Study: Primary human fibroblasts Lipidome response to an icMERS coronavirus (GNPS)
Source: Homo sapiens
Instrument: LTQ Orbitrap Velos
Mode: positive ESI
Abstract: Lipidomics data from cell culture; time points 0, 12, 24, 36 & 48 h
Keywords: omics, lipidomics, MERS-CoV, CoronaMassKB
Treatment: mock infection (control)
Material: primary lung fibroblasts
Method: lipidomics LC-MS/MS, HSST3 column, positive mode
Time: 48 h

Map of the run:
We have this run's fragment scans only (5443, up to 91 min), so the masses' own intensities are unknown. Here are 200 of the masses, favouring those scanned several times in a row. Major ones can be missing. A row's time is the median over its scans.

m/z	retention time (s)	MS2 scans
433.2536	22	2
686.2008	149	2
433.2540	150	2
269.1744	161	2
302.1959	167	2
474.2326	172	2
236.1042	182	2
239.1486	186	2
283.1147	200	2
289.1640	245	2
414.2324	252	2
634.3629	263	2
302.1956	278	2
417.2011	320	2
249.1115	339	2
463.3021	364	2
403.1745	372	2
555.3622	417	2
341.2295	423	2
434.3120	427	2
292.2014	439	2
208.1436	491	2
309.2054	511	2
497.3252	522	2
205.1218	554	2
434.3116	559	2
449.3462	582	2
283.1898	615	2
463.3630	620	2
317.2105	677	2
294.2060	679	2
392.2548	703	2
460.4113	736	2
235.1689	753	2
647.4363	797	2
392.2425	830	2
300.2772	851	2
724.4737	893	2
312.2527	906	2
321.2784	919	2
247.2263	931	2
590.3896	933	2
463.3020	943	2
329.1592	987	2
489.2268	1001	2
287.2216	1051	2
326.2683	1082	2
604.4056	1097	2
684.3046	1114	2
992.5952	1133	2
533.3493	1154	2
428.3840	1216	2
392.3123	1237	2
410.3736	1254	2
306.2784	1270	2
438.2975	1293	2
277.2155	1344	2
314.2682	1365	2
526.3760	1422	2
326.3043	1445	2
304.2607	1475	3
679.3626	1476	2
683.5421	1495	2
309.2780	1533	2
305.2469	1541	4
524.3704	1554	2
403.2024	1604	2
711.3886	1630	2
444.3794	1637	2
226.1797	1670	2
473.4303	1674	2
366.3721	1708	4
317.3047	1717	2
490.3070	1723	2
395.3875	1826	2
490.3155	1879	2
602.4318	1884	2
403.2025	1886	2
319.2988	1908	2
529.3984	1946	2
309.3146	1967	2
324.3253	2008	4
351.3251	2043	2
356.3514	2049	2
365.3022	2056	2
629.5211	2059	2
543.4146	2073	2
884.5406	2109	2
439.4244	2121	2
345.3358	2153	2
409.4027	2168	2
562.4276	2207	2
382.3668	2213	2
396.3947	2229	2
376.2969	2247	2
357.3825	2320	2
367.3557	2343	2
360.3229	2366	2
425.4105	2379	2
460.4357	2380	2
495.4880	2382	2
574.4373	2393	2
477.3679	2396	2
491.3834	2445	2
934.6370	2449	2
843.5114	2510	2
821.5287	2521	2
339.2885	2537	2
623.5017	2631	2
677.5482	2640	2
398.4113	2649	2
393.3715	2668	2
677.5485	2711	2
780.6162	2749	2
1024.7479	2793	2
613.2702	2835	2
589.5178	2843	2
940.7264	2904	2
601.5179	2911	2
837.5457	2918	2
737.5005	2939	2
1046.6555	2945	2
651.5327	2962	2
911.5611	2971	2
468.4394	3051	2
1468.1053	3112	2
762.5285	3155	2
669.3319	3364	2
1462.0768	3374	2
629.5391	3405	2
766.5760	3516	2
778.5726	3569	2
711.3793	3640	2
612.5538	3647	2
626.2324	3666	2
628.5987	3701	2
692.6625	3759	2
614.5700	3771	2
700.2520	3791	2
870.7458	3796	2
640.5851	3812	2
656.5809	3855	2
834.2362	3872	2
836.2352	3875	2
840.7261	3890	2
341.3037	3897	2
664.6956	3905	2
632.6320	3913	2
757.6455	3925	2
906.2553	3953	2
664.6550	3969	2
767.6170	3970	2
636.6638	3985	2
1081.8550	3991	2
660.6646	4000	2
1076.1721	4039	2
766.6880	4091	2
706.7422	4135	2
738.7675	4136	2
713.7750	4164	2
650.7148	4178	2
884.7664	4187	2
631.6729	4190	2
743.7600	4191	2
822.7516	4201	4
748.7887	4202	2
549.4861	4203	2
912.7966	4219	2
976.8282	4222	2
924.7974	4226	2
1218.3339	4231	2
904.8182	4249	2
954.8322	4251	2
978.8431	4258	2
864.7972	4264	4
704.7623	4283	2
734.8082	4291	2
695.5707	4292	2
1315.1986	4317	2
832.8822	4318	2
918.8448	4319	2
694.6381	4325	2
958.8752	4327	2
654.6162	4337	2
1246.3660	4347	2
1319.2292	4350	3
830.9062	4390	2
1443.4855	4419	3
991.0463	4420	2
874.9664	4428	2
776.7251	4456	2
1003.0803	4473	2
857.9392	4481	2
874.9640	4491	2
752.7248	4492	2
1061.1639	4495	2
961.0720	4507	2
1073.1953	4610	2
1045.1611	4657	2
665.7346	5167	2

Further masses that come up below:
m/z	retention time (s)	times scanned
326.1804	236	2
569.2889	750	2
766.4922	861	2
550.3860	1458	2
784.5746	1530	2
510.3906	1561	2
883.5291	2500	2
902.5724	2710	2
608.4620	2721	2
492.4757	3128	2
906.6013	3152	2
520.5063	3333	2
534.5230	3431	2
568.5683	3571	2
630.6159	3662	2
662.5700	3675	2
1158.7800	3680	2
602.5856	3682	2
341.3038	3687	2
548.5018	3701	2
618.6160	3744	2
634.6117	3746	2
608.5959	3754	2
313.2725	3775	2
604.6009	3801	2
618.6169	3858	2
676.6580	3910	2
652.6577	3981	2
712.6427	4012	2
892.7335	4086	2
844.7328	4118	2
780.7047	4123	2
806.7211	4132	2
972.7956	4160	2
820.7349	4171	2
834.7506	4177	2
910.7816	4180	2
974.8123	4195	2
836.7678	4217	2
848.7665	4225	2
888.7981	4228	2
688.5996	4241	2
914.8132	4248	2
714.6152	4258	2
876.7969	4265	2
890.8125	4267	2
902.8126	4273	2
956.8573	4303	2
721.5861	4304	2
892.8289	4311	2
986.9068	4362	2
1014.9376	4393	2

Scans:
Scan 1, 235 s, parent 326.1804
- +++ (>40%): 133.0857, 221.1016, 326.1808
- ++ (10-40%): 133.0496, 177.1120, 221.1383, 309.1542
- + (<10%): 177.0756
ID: [M+NH4]+ of C13H24O8; best candidate, uncertain: 1,3,6,9,12,15,18-heptaoxacycloicosan-2-one, O=C1OCCOCCOCCOCCOCCOCCO1. Estimated probability 0.70.
Peak formulas, by exact mass:
m/z 326.1808 C13H28NO8+ (precursor)
m/z 309.1542 C13H25O8+ (loss of NH3)
m/z 221.1383 C10H21O5+
m/z 221.1016 C9H17O6+
m/z 177.1120 C8H17O4+
m/z 177.0756 C7H13O5+
m/z 133.0857 C6H13O3+
m/z 133.0496 C5H9O4+
Ranked candidates for C13H24O8 [M+NH4]+:
0.70 1,3,6,9,12,15,18-heptaoxacycloicosan-2-one, O=C1OCCOCCOCCOCCOCCOCCO1
0.05 1,4,7,10,13,16-hexaoxacyclooctadecane-2-carboxylic acid, O=C(O)C1COCCOCCOCCOCCOCCO1
0.25 something else

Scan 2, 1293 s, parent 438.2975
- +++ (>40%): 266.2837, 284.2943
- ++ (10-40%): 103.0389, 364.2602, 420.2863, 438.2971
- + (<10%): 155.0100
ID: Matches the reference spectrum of LPE O-16:1: C21H44NO6P, ion [M+H]+. The chain is known only by its carbons and double bonds.
Peak formulas, by exact mass:
m/z 438.2971 C21H45NO6P+ (precursor)
m/z 420.2863 C21H43NO5P+ (loss of H2O)
m/z 364.2602 C18H39NO4P+ (loss of C3H6O2)
m/z 284.2943 C18H38NO+
m/z 266.2837 C18H36N+
m/z 155.0100 C3H8O5P+

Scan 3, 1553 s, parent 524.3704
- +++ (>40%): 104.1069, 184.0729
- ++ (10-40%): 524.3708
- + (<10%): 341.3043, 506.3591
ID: lysophosphatidylcholine; LPC 18:0; C26H54NO7P; [M+H]+. Branching and the place of the chain on the backbone are not determined.
Peak formulas, by exact mass:
m/z 524.3708 C26H55NO7P+ (precursor)
m/z 506.3591 C26H53NO6P+ (loss of H2O)
m/z 184.0729 C5H15NO4P+
m/z 104.1069 C5H14NO+

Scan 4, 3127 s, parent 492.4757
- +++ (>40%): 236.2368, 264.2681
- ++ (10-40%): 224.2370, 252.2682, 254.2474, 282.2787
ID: ceramide; Cer 32:1;O2; C32H63NO3; [M+H-H2O]+. Sum composition; the individual chains are not resolved.
Peak formulas, by exact mass:
m/z 282.2787 C18H36NO+
m/z 264.2681 C18H34N+
m/z 254.2474 C16H32NO+
m/z 252.2682 C17H34N+
m/z 236.2368 C16H30N+
m/z 224.2370 C15H30N+

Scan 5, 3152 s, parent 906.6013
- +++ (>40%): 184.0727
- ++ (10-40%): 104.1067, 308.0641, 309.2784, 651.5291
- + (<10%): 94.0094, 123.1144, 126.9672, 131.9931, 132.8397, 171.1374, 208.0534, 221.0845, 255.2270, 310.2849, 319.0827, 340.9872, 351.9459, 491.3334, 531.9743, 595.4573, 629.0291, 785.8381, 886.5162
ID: Level 3: PC 46:12 | C54H84NO8P | [M+H]+. Only the total of carbons and double bonds is known.
Peak formulas, by exact mass:
m/z 309.2784 C20H37O2+
m/z 308.0641 C11H17O8P+•
m/z 184.0727 C5H15NO4P+
m/z 171.1374 C10H19O2+
m/z 131.9931 C3H2NO5+
m/z 104.1067 C5H14NO+

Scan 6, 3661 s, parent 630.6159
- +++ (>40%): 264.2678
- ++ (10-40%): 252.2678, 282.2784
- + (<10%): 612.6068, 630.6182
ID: ceramide; Cer 18:1;O2/24:1; C42H81NO3; [M+H-H2O]+. Double-bond positions are not determined.
Peak formulas, by exact mass:
m/z 630.6182 C42H80NO2+ (precursor)
m/z 612.6068 C42H78NO+ (loss of H2O)
m/z 282.2784 C18H36NO+
m/z 264.2678 C18H34N+
m/z 252.2678 C17H34N+

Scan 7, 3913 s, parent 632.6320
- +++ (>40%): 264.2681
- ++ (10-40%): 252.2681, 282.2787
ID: Fragments are those of a ceramide. Mass fits Cer 18:1;O2/24:0, C42H83NO3, as [M+H-H2O]+.
Peak formulas, by exact mass:
m/z 282.2787 C18H36NO+
m/z 264.2681 C18H34N+
m/z 252.2681 C17H34N+

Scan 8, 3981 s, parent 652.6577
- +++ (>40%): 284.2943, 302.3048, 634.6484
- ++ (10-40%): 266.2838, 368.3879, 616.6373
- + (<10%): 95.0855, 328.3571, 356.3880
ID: Cer 42:0;O2, C42H85NO3, [M+H]+ (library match). Only the total of carbons and double bonds is known.
Peak formulas, by exact mass:
m/z 634.6484 C42H84NO2+ (loss of H2O)
m/z 616.6373 C42H82NO+ (loss of 2 H2O)
m/z 368.3879 C24H50NO+
m/z 302.3048 C18H40NO2+
m/z 284.2943 C18H38NO+
m/z 266.2838 C18H36N+
m/z 95.0855 C7H11+

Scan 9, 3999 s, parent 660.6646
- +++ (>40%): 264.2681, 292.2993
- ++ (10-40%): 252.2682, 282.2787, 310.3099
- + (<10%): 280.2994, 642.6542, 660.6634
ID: Fragments are those of a ceramide. Mass fits Cer 44:1;O2, C44H87NO3, as [M+H-H2O]+. Only the total of carbons and double bonds is known.
Peak formulas, by exact mass:
m/z 660.6634 C44H86NO2+ (precursor)
m/z 310.3099 C20H40NO+
m/z 292.2993 C20H38N+
m/z 282.2787 C18H36NO+
m/z 280.2994 C19H38N+
m/z 264.2681 C18H34N+
m/z 252.2682 C17H34N+

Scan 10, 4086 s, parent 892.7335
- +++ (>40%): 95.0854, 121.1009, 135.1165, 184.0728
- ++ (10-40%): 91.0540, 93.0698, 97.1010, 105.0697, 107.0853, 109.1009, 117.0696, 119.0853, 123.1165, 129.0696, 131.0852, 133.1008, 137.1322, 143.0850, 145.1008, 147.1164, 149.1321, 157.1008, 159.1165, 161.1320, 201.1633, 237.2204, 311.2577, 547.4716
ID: Lipid: TG 54:8 (C57H94O6, [M+NH4]+). Sum composition; the individual chains are not resolved.
Peak formulas, by exact mass:
m/z 547.4716 C35H63O4+
m/z 311.2577 C19H35O3+
m/z 237.2204 C16H29O+
m/z 201.1633 C15H21+
m/z 161.1320 C12H17+
m/z 159.1165 C12H15+
m/z 157.1008 C12H13+
m/z 149.1321 C11H17+
m/z 147.1164 C11H15+
m/z 145.1008 C11H13+
m/z 143.0850 C11H11+
m/z 137.1322 C10H17+
m/z 135.1165 C10H15+
m/z 133.1008 C10H13+
m/z 131.0852 C10H11+
m/z 129.0696 C10H9+
m/z 123.1165 C9H15+
m/z 121.1009 C9H13+
m/z 119.0853 C9H11+
m/z 117.0696 C9H9+
m/z 109.1009 C8H13+
m/z 107.0853 C8H11+
m/z 105.0697 C8H9+
m/z 97.1010 C7H13+
m/z 95.0854 C7H11+
m/z 93.0698 C7H9+
m/z 91.0540 C7H7+

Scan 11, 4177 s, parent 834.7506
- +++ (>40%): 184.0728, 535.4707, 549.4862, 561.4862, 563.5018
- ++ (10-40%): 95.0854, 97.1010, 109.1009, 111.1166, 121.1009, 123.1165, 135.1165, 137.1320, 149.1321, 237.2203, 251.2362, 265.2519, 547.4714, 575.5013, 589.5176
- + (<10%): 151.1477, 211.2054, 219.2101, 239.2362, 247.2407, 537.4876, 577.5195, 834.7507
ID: triacylglycerol; TG 49:2; C52H96O6; [M+NH4]+. Sum composition; the individual chains are not resolved.
Peak formulas, by exact mass:
m/z 834.7507 C52H100NO6+ (precursor)
m/z 589.5176 C38H69O4+
m/z 577.5195 C37H69O4+
m/z 575.5013 C37H67O4+
m/z 563.5018 C36H67O4+
m/z 561.4862 C36H65O4+
m/z 549.4862 C35H65O4+
m/z 547.4714 C35H63O4+
m/z 537.4876 C34H65O4+
m/z 535.4707 C34H63O4+
m/z 265.2519 C18H33O+
m/z 251.2362 C17H31O+
m/z 247.2407 C18H31+
m/z 239.2362 C16H31O+
m/z 237.2203 C16H29O+
m/z 219.2101 C16H27+
m/z 211.2054 C14H27O+
m/z 151.1477 C11H19+
m/z 149.1321 C11H17+
m/z 137.1320 C10H17+
m/z 135.1165 C10H15+
m/z 123.1165 C9H15+
m/z 121.1009 C9H13+
m/z 111.1166 C8H15+
m/z 109.1009 C8H13+
m/z 97.1010 C7H13+
m/z 95.0854 C7H11+

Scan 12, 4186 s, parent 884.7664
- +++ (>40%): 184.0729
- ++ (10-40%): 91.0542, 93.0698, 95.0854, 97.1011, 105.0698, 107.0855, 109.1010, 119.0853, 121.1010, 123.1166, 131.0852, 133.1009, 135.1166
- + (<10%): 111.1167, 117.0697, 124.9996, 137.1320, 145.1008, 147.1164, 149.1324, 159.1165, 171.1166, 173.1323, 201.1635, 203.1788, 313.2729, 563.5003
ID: TG 53:5, C56H98O6, [M+NH4]+ (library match). Only the total of carbons and double bonds is known.
Peak formulas, by exact mass:
m/z 563.5003 C36H67O4+
m/z 313.2729 C19H37O3+
m/z 203.1788 C15H23+
m/z 201.1635 C15H21+
m/z 173.1323 C13H17+
m/z 171.1166 C13H15+
m/z 159.1165 C12H15+
m/z 149.1324 C11H17+
m/z 147.1164 C11H15+
m/z 145.1008 C11H13+
m/z 137.1320 C10H17+
m/z 135.1166 C10H15+
m/z 133.1009 C10H13+
m/z 131.0852 C10H11+
m/z 123.1166 C9H15+
m/z 121.1010 C9H13+
m/z 119.0853 C9H11+
m/z 117.0697 C9H9+
m/z 111.1167 C8H15+
m/z 109.1010 C8H13+
m/z 107.0855 C8H11+
m/z 105.0698 C8H9+
m/z 97.1011 C7H13+
m/z 95.0854 C7H11+
m/z 93.0698 C7H9+
m/z 91.0542 C7H7+

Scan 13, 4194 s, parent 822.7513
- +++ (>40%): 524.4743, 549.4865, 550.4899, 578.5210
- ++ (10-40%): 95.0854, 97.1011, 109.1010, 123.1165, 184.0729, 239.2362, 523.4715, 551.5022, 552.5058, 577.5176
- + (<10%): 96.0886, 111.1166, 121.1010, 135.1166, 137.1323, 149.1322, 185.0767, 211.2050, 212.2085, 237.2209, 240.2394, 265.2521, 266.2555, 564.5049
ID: [M+NH4]+ of TG 48:1, C51H96O6 (rule-based lipid annotation). Sum composition; the individual chains are not resolved.
Peak formulas, by exact mass:
m/z 577.5176 C37H69O4+
m/z 551.5022 C35H67O4+
m/z 549.4865 C35H65O4+
m/z 523.4715 C33H63O4+
m/z 265.2521 C18H33O+
m/z 239.2362 C16H31O+
m/z 211.2050 C14H27O+
m/z 137.1323 C10H17+
m/z 135.1166 C10H15+
m/z 123.1165 C9H15+
m/z 121.1010 C9H13+
m/z 111.1166 C8H15+
m/z 109.1010 C8H13+
m/z 97.1011 C7H13+
m/z 95.0854 C7H11+

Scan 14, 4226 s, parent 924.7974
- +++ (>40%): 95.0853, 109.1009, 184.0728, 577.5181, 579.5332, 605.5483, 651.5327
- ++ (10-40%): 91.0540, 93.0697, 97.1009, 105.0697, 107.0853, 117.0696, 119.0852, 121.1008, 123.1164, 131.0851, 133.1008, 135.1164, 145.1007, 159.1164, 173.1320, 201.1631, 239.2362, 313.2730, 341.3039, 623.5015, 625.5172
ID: [M+NH4]+ of TG 56:6, C59H102O6 (rule-based lipid annotation).
Peak formulas, by exact mass:
m/z 651.5327 C43H71O4+
m/z 625.5172 C41H69O4+
m/z 623.5015 C41H67O4+
m/z 605.5483 C39H73O4+
m/z 579.5332 C37H71O4+
m/z 577.5181 C37H69O4+
m/z 341.3039 C21H41O3+
m/z 313.2730 C19H37O3+
m/z 239.2362 C16H31O+
m/z 201.1631 C15H21+
m/z 173.1320 C13H17+
m/z 159.1164 C12H15+
m/z 145.1007 C11H13+
m/z 135.1164 C10H15+
m/z 133.1008 C10H13+
m/z 131.0851 C10H11+
m/z 123.1164 C9H15+
m/z 121.1008 C9H13+
m/z 119.0852 C9H11+
m/z 117.0696 C9H9+
m/z 109.1009 C8H13+
m/z 107.0853 C8H11+
m/z 105.0697 C8H9+
m/z 97.1009 C7H13+
m/z 95.0853 C7H11+
m/z 93.0697 C7H9+
m/z 91.0540 C7H7+

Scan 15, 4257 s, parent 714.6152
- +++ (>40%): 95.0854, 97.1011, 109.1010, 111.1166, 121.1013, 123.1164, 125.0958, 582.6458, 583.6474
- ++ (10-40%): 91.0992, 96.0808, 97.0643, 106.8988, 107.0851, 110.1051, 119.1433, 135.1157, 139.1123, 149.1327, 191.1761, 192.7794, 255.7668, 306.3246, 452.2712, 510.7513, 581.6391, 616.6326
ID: Tentatively the lipid CE 22:6 (C49H76O2, [M+NH4]+). Estimated probability 0.58.
Peak formulas, by exact mass:
m/z 149.1327 C11H17+
m/z 139.1123 C9H15O+
m/z 135.1157 C10H15+
m/z 125.0958 C8H13O+
m/z 123.1164 C9H15+
m/z 121.1013 C9H13+
m/z 111.1166 C8H15+
m/z 109.1010 C8H13+
m/z 107.0851 C8H11+
m/z 97.1011 C7H13+
m/z 97.0643 C6H9O+
m/z 95.0854 C7H11+

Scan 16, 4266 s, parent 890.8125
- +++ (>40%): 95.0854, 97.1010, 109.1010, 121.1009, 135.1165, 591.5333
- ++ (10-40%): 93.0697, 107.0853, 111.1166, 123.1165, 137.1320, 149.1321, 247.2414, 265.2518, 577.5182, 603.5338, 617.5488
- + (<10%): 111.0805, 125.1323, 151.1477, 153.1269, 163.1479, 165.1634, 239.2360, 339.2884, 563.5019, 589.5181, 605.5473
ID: [M+NH4]+ of TG 53:2, C56H104O6 (rule-based lipid annotation).
Peak formulas, by exact mass:
m/z 617.5488 C40H73O4+
m/z 605.5473 C39H73O4+
m/z 603.5338 C39H71O4+
m/z 591.5333 C38H71O4+
m/z 589.5181 C38H69O4+
m/z 577.5182 C37H69O4+
m/z 563.5019 C36H67O4+
m/z 339.2884 C21H39O3+
m/z 265.2518 C18H33O+
m/z 247.2414 C18H31+
m/z 239.2360 C16H31O+
m/z 165.1634 C12H21+
m/z 163.1479 C12H19+
m/z 153.1269 C10H17O+
m/z 151.1477 C11H19+
m/z 149.1321 C11H17+
m/z 137.1320 C10H17+
m/z 135.1165 C10H15+
m/z 125.1323 C9H17+
m/z 123.1165 C9H15+
m/z 121.1009 C9H13+
m/z 111.1166 C8H15+
m/z 111.0805 C7H11O+
m/z 109.1010 C8H13+
m/z 107.0853 C8H11+
m/z 97.1010 C7H13+
m/z 95.0854 C7H11+
m/z 93.0697 C7H9+

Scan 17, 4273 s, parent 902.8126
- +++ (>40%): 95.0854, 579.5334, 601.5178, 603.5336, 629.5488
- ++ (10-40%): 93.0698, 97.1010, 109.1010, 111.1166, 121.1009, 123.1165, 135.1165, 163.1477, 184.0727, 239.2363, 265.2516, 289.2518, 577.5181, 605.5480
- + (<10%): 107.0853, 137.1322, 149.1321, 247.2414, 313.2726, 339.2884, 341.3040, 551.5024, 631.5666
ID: Level 3: TG 54:3 | C57H104O6 | [M+NH4]+.
Peak formulas, by exact mass:
m/z 631.5666 C41H75O4+
m/z 629.5488 C41H73O4+
m/z 605.5480 C39H73O4+
m/z 603.5336 C39H71O4+
m/z 601.5178 C39H69O4+
m/z 579.5334 C37H71O4+
m/z 577.5181 C37H69O4+
m/z 551.5024 C35H67O4+
m/z 341.3040 C21H41O3+
m/z 339.2884 C21H39O3+
m/z 313.2726 C19H37O3+
m/z 289.2518 C20H33O+
m/z 265.2516 C18H33O+
m/z 247.2414 C18H31+
m/z 239.2363 C16H31O+
m/z 163.1477 C12H19+
m/z 149.1321 C11H17+
m/z 137.1322 C10H17+
m/z 135.1165 C10H15+
m/z 123.1165 C9H15+
m/z 121.1009 C9H13+
m/z 111.1166 C8H15+
m/z 109.1010 C8H13+
m/z 107.0853 C8H11+
m/z 97.1010 C7H13+
m/z 95.0854 C7H11+
m/z 93.0698 C7H9+

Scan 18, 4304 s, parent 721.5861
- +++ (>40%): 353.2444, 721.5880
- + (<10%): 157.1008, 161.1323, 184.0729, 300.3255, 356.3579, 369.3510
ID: Tentatively the lipid CE 22:5 (C49H78O2, [M+Na]+). Estimated probability 0.57.
Peak formulas, by exact mass:
m/z 721.5880 C49H78NaO2+ (precursor)
m/z 369.3510 C27H45+
m/z 353.2444 C22H34NaO2+
m/z 157.1008 C12H13+

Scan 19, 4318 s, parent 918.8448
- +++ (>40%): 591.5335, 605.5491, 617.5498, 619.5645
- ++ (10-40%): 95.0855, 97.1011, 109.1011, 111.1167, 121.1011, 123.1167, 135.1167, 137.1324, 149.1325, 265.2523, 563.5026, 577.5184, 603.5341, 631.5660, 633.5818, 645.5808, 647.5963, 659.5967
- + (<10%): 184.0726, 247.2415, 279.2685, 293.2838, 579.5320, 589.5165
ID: [M+NH4]+ of TG 55:2, C58H108O6 (rule-based lipid annotation). Only the total of carbons and double bonds is known.
Peak formulas, by exact mass:
m/z 659.5967 C43H79O4+
m/z 647.5963 C42H79O4+
m/z 645.5808 C42H77O4+
m/z 633.5818 C41H77O4+
m/z 631.5660 C41H75O4+
m/z 619.5645 C40H75O4+
m/z 617.5498 C40H73O4+
m/z 605.5491 C39H73O4+
m/z 603.5341 C39H71O4+
m/z 591.5335 C38H71O4+
m/z 589.5165 C38H69O4+
m/z 579.5320 C37H71O4+
m/z 577.5184 C37H69O4+
m/z 563.5026 C36H67O4+
m/z 293.2838 C20H37O+
m/z 279.2685 C19H35O+
m/z 265.2523 C18H33O+
m/z 247.2415 C18H31+
m/z 149.1325 C11H17+
m/z 137.1324 C10H17+
m/z 135.1167 C10H15+
m/z 123.1167 C9H15+
m/z 121.1011 C9H13+
m/z 111.1167 C8H15+
m/z 109.1011 C8H13+
m/z 97.1011 C7H13+
m/z 95.0855 C7H11+

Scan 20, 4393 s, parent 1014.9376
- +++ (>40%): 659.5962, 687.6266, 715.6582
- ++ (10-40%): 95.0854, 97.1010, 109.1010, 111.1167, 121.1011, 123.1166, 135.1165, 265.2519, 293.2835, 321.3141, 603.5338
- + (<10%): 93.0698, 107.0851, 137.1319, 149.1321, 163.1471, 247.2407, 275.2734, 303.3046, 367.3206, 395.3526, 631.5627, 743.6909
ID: [M+NH4]+ of TG 62:3, C65H120O6 (rule-based lipid annotation). Sum composition; the individual chains are not resolved.
Peak formulas, by exact mass:
m/z 715.6582 C47H87O4+
m/z 687.6266 C45H83O4+
m/z 659.5962 C43H79O4+
m/z 631.5627 C41H75O4+
m/z 603.5338 C39H71O4+
m/z 321.3141 C22H41O+
m/z 293.2835 C20H37O+
m/z 275.2734 C20H35+
m/z 265.2519 C18H33O+
m/z 247.2407 C18H31+
m/z 163.1471 C12H19+
m/z 149.1321 C11H17+
m/z 137.1319 C10H17+
m/z 135.1165 C10H15+
m/z 123.1166 C9H15+
m/z 121.1011 C9H13+
m/z 111.1167 C8H15+
m/z 109.1010 C8H13+
m/z 97.1010 C7H13+
m/z 95.0854 C7H11+

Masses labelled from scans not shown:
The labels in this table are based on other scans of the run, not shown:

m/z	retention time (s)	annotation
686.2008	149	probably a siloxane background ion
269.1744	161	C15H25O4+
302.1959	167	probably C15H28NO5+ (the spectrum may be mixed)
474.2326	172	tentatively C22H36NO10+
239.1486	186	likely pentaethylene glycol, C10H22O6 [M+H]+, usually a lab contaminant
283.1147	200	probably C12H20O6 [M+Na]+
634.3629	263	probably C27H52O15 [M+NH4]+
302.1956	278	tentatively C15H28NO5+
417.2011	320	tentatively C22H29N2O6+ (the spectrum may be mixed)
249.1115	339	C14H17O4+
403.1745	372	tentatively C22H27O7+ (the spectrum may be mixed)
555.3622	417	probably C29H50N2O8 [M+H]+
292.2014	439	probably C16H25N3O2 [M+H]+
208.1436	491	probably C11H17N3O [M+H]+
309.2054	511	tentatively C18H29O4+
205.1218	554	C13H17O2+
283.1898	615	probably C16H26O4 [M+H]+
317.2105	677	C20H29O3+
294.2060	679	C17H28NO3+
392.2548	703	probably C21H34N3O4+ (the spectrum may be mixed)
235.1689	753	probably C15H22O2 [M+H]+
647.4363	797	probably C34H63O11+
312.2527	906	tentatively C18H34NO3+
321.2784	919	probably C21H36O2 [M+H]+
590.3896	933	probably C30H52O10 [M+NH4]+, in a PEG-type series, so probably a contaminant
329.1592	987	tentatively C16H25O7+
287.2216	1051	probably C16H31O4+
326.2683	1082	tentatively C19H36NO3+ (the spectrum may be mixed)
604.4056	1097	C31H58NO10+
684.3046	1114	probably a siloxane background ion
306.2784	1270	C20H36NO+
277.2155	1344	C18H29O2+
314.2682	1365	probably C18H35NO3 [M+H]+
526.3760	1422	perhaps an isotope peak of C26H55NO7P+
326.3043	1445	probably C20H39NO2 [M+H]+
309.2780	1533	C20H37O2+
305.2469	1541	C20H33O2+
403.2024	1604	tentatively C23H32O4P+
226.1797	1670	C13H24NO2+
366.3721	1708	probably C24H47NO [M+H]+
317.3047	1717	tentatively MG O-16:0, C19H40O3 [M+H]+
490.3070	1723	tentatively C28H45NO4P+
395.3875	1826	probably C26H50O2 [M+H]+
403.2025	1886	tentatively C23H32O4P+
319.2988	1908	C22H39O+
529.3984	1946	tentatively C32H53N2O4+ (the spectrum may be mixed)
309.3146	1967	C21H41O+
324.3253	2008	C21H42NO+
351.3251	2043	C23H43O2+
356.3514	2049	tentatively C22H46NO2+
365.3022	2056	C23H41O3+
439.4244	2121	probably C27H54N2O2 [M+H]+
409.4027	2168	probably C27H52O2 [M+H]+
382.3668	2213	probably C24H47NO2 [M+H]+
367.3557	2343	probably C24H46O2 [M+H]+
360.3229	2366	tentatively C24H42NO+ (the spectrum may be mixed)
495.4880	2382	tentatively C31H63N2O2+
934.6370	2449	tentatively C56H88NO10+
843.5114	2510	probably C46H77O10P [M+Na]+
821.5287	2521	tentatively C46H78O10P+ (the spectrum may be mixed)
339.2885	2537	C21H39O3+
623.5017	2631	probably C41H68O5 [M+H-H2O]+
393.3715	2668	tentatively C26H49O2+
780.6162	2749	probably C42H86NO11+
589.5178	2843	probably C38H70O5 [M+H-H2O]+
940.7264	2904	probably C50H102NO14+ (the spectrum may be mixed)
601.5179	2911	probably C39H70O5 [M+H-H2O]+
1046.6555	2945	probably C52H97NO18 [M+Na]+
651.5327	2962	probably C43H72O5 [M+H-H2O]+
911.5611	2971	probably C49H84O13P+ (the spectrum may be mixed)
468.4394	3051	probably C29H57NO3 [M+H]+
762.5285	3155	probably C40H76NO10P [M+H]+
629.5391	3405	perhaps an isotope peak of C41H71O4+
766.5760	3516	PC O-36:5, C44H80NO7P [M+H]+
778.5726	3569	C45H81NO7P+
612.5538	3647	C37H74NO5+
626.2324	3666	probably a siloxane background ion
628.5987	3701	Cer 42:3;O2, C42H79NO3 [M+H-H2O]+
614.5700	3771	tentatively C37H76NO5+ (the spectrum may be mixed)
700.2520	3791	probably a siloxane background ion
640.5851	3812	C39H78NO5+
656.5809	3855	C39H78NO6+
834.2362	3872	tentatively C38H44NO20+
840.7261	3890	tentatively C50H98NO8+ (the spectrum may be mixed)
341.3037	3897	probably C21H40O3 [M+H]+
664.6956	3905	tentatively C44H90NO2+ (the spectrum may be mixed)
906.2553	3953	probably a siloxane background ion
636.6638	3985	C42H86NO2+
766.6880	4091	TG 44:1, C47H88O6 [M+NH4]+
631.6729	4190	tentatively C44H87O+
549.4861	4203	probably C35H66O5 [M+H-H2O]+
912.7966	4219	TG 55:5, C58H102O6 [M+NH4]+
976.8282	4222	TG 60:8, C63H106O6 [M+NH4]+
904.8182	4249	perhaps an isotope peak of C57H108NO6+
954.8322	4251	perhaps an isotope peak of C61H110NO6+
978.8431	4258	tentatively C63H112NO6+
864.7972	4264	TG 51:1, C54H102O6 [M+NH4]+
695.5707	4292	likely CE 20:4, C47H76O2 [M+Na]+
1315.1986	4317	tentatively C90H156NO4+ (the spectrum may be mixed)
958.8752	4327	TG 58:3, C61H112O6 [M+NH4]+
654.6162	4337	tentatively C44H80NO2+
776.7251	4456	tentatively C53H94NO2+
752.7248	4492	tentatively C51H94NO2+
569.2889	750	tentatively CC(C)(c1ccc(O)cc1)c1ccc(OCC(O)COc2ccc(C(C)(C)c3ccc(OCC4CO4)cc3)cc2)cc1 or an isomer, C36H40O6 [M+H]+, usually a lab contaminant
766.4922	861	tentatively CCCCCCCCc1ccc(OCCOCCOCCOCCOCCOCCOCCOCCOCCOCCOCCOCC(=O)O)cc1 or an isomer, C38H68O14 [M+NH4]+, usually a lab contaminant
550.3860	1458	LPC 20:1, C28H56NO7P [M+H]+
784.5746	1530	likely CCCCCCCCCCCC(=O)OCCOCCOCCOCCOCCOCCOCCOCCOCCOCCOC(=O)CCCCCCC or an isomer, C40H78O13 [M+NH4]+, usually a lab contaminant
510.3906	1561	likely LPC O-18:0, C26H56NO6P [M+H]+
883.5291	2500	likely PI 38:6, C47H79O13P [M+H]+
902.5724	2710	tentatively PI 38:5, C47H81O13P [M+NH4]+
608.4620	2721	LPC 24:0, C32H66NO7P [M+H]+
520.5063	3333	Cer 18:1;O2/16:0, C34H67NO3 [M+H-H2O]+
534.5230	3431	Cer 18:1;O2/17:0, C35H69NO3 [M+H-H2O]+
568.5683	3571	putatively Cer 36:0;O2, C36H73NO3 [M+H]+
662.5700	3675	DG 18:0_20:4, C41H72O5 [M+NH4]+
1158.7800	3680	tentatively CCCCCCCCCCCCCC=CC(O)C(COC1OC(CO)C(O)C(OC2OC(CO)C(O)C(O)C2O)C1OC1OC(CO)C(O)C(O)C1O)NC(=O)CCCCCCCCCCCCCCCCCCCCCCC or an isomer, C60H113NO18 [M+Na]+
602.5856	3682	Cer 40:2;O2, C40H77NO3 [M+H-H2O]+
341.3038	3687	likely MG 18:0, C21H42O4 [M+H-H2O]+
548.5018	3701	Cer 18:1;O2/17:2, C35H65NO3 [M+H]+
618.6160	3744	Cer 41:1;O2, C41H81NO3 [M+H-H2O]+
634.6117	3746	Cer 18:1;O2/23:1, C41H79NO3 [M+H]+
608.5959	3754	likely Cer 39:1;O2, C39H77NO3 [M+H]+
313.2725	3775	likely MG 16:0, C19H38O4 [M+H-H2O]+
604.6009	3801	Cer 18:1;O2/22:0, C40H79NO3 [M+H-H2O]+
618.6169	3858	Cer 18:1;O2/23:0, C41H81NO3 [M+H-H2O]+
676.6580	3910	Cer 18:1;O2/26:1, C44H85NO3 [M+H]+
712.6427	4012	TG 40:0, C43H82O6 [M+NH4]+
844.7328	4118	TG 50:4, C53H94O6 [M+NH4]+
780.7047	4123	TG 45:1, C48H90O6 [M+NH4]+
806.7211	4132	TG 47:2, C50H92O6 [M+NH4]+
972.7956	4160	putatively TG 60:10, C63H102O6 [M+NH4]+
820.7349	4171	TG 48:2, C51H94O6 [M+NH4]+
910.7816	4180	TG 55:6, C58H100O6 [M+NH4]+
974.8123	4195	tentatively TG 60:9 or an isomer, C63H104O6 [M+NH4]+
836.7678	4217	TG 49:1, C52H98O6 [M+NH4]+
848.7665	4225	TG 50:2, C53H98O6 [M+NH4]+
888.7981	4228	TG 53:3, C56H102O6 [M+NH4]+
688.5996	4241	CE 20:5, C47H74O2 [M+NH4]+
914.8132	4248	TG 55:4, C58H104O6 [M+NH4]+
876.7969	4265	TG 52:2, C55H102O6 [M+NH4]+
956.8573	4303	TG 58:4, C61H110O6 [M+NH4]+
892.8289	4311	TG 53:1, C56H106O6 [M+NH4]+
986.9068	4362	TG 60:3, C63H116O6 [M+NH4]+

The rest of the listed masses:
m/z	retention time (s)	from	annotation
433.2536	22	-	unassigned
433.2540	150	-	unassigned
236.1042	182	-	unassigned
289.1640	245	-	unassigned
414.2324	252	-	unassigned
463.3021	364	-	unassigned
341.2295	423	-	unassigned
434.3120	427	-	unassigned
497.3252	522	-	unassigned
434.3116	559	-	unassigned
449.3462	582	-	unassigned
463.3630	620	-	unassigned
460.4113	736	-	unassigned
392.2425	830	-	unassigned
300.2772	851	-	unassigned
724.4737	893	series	probably an ethoxylated polymer, in a series 44.026 Da apart in neutral mass
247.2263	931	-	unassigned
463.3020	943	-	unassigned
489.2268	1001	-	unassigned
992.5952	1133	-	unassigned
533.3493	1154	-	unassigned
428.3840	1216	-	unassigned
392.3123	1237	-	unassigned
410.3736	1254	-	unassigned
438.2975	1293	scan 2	putatively LPE O-16:1, C21H44NO6P [M+H]+
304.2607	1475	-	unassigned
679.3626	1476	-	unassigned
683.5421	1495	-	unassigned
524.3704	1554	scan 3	LPC 18:0, C26H54NO7P [M+H]+
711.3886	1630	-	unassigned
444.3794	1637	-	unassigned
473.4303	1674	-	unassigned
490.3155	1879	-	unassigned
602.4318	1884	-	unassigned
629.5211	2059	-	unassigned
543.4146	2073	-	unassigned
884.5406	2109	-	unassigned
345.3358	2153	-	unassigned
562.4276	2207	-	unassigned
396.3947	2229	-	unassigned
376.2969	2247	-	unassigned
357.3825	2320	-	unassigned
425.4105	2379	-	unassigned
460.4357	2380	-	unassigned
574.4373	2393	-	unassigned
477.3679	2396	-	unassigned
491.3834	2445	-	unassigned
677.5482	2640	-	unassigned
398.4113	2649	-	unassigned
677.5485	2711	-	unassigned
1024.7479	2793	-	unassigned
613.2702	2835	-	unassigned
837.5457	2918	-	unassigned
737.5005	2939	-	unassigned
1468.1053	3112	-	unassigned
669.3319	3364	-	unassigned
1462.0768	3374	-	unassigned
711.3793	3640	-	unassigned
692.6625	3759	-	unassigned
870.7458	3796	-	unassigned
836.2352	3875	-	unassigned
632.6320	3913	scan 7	Cer 18:1;O2/24:0, C42H83NO3 [M+H-H2O]+
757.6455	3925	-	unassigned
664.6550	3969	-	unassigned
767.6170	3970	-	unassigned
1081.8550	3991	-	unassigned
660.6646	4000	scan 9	Cer 44:1;O2, C44H87NO3 [M+H-H2O]+
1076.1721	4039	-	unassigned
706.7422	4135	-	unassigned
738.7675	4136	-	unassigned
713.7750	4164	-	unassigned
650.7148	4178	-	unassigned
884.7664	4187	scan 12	putatively TG 53:5, C56H98O6 [M+NH4]+
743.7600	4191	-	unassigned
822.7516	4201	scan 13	TG 48:1, C51H96O6 [M+NH4]+
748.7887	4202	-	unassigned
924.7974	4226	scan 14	TG 56:6, C59H102O6 [M+NH4]+
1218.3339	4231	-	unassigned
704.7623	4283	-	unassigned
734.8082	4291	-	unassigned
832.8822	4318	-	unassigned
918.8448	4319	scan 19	TG 55:2, C58H108O6 [M+NH4]+
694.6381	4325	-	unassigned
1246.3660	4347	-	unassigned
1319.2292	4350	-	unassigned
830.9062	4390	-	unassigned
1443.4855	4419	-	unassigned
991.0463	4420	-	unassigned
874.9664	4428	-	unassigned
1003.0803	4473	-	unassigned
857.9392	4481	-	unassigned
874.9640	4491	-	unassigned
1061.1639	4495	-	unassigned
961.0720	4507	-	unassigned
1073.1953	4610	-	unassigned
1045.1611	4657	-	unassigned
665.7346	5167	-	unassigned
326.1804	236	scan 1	tentatively 1,3,6,9,12,15,18-heptaoxacycloicosan-2-one, C13H24O8 [M+NH4]+, usually a lab contaminant
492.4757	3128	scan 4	Cer 32:1;O2, C32H63NO3 [M+H-H2O]+
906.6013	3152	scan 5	PC 46:12, C54H84NO8P [M+H]+
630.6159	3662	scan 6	Cer 18:1;O2/24:1, C42H81NO3 [M+H-H2O]+
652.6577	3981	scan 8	putatively Cer 42:0;O2, C42H85NO3 [M+H]+
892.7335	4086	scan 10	TG 54:8, C57H94O6 [M+NH4]+
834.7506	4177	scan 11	TG 49:2, C52H96O6 [M+NH4]+
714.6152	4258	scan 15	tentatively CE 22:6, C49H76O2 [M+NH4]+
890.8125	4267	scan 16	TG 53:2, C56H104O6 [M+NH4]+
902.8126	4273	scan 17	TG 54:3, C57H104O6 [M+NH4]+
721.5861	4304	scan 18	tentatively CE 22:5, C49H78O2 [M+Na]+
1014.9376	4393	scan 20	TG 62:3, C65H120O6 [M+NH4]+

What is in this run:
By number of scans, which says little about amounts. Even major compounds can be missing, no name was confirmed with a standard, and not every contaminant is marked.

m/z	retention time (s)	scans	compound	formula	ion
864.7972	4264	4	TG 51:1	C54H102O6	[M+NH4]+
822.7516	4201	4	TG 48:1	C51H96O6	[M+NH4]+
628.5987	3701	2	Cer 42:3;O2	C42H79NO3	[M+H-H2O]+
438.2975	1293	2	putatively LPE O-16:1	C21H44NO6P	[M+H]+
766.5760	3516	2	PC O-36:5	C44H80NO7P	[M+H]+
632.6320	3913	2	Cer 18:1;O2/24:0	C42H83NO3	[M+H-H2O]+
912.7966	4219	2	TG 55:5	C58H102O6	[M+NH4]+
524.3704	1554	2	LPC 18:0	C26H54NO7P	[M+H]+
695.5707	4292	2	likely CE 20:4	C47H76O2	[M+Na]+
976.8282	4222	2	TG 60:8	C63H106O6	[M+NH4]+
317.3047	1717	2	tentatively MG O-16:0	C19H40O3	[M+H]+
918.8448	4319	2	TG 55:2	C58H108O6	[M+NH4]+
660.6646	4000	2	Cer 44:1;O2	C44H87NO3	[M+H-H2O]+
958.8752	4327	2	TG 58:3	C61H112O6	[M+NH4]+
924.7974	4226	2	TG 56:6	C59H102O6	[M+NH4]+
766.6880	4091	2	TG 44:1	C47H88O6	[M+NH4]+
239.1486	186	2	likely pentaethylene glycol, usually a lab contaminant	C10H22O6	[M+H]+
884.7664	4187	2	putatively TG 53:5	C56H98O6	[M+NH4]+
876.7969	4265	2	TG 52:2	C55H102O6	[M+NH4]+
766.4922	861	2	tentatively CCCCCCCCc1ccc(OCCOCCOCCOCCOCCOCCOCCOCCOCCOCCOCCOCC(=O)O)cc1 or an isomer, usually a lab contaminant	C38H68O14	[M+NH4]+
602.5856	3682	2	Cer 40:2;O2	C40H77NO3	[M+H-H2O]+
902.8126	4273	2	TG 54:3	C57H104O6	[M+NH4]+
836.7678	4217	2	TG 49:1	C52H98O6	[M+NH4]+
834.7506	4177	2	TG 49:2	C52H96O6	[M+NH4]+
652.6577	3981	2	putatively Cer 42:0;O2	C42H85NO3	[M+H]+
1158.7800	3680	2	tentatively CCCCCCCCCCCCCC=CC(O)C(COC1OC(CO)C(O)C(OC2OC(CO)C(O)C(O)C2O)C1OC1OC(CO)C(O)C(O)C1O)NC(=O)CCCCCCCCCCCCCCCCCCCCCCC or an isomer	C60H113NO18	[M+Na]+
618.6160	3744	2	Cer 41:1;O2	C41H81NO3	[M+H-H2O]+
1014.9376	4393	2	TG 62:3	C65H120O6	[M+NH4]+
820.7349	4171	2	TG 48:2	C51H94O6	[M+NH4]+
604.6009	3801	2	Cer 18:1;O2/22:0	C40H79NO3	[M+H-H2O]+
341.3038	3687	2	likely MG 18:0	C21H42O4	[M+H-H2O]+
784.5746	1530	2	likely CCCCCCCCCCCC(=O)OCCOCCOCCOCCOCCOCCOCCOCCOCCOCCOC(=O)CCCCCCC or an isomer, usually a lab contaminant	C40H78O13	[M+NH4]+
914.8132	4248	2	TG 55:4	C58H104O6	[M+NH4]+
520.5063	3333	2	Cer 18:1;O2/16:0	C34H67NO3	[M+H-H2O]+
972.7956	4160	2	putatively TG 60:10	C63H102O6	[M+NH4]+
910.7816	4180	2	TG 55:6	C58H100O6	[M+NH4]+
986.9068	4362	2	TG 60:3	C63H116O6	[M+NH4]+
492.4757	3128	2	Cer 32:1;O2	C32H63NO3	[M+H-H2O]+
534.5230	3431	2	Cer 18:1;O2/17:0	C35H69NO3	[M+H-H2O]+
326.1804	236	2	tentatively 1,3,6,9,12,15,18-heptaoxacycloicosan-2-one, usually a lab contaminant	C13H24O8	[M+NH4]+
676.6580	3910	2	Cer 18:1;O2/26:1	C44H85NO3	[M+H]+
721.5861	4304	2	tentatively CE 22:5	C49H78O2	[M+Na]+
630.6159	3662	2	Cer 18:1;O2/24:1	C42H81NO3	[M+H-H2O]+
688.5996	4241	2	CE 20:5	C47H74O2	[M+NH4]+
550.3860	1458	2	LPC 20:1	C28H56NO7P	[M+H]+
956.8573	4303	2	TG 58:4	C61H110O6	[M+NH4]+
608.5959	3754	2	likely Cer 39:1;O2	C39H77NO3	[M+H]+
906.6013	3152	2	PC 46:12	C54H84NO8P	[M+H]+
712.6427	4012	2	TG 40:0	C43H82O6	[M+NH4]+
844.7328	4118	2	TG 50:4	C53H94O6	[M+NH4]+
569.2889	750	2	tentatively CC(C)(c1ccc(O)cc1)c1ccc(OCC(O)COc2ccc(C(C)(C)c3ccc(OCC4CO4)cc3)cc2)cc1 or an isomer, usually a lab contaminant	C36H40O6	[M+H]+
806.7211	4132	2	TG 47:2	C50H92O6	[M+NH4]+
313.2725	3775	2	likely MG 16:0	C19H38O4	[M+H-H2O]+
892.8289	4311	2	TG 53:1	C56H106O6	[M+NH4]+
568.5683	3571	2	putatively Cer 36:0;O2	C36H73NO3	[M+H]+
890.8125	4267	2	TG 53:2	C56H104O6	[M+NH4]+
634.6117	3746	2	Cer 18:1;O2/23:1	C41H79NO3	[M+H]+
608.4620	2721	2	LPC 24:0	C32H66NO7P	[M+H]+
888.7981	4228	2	TG 53:3	C56H102O6	[M+NH4]+
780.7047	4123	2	TG 45:1	C48H90O6	[M+NH4]+
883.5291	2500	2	likely PI 38:6	C47H79O13P	[M+H]+
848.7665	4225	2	TG 50:2	C53H98O6	[M+NH4]+
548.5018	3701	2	Cer 18:1;O2/17:2	C35H65NO3	[M+H]+
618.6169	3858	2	Cer 18:1;O2/23:0	C41H81NO3	[M+H-H2O]+
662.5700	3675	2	DG 18:0_20:4	C41H72O5	[M+NH4]+
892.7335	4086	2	TG 54:8	C57H94O6	[M+NH4]+
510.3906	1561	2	likely LPC O-18:0	C26H56NO6P	[M+H]+
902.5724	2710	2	tentatively PI 38:5	C47H81O13P	[M+NH4]+
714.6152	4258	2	tentatively CE 22:6	C49H76O2	[M+NH4]+
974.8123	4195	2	tentatively TG 60:9 or an isomer	C63H104O6	[M+NH4]+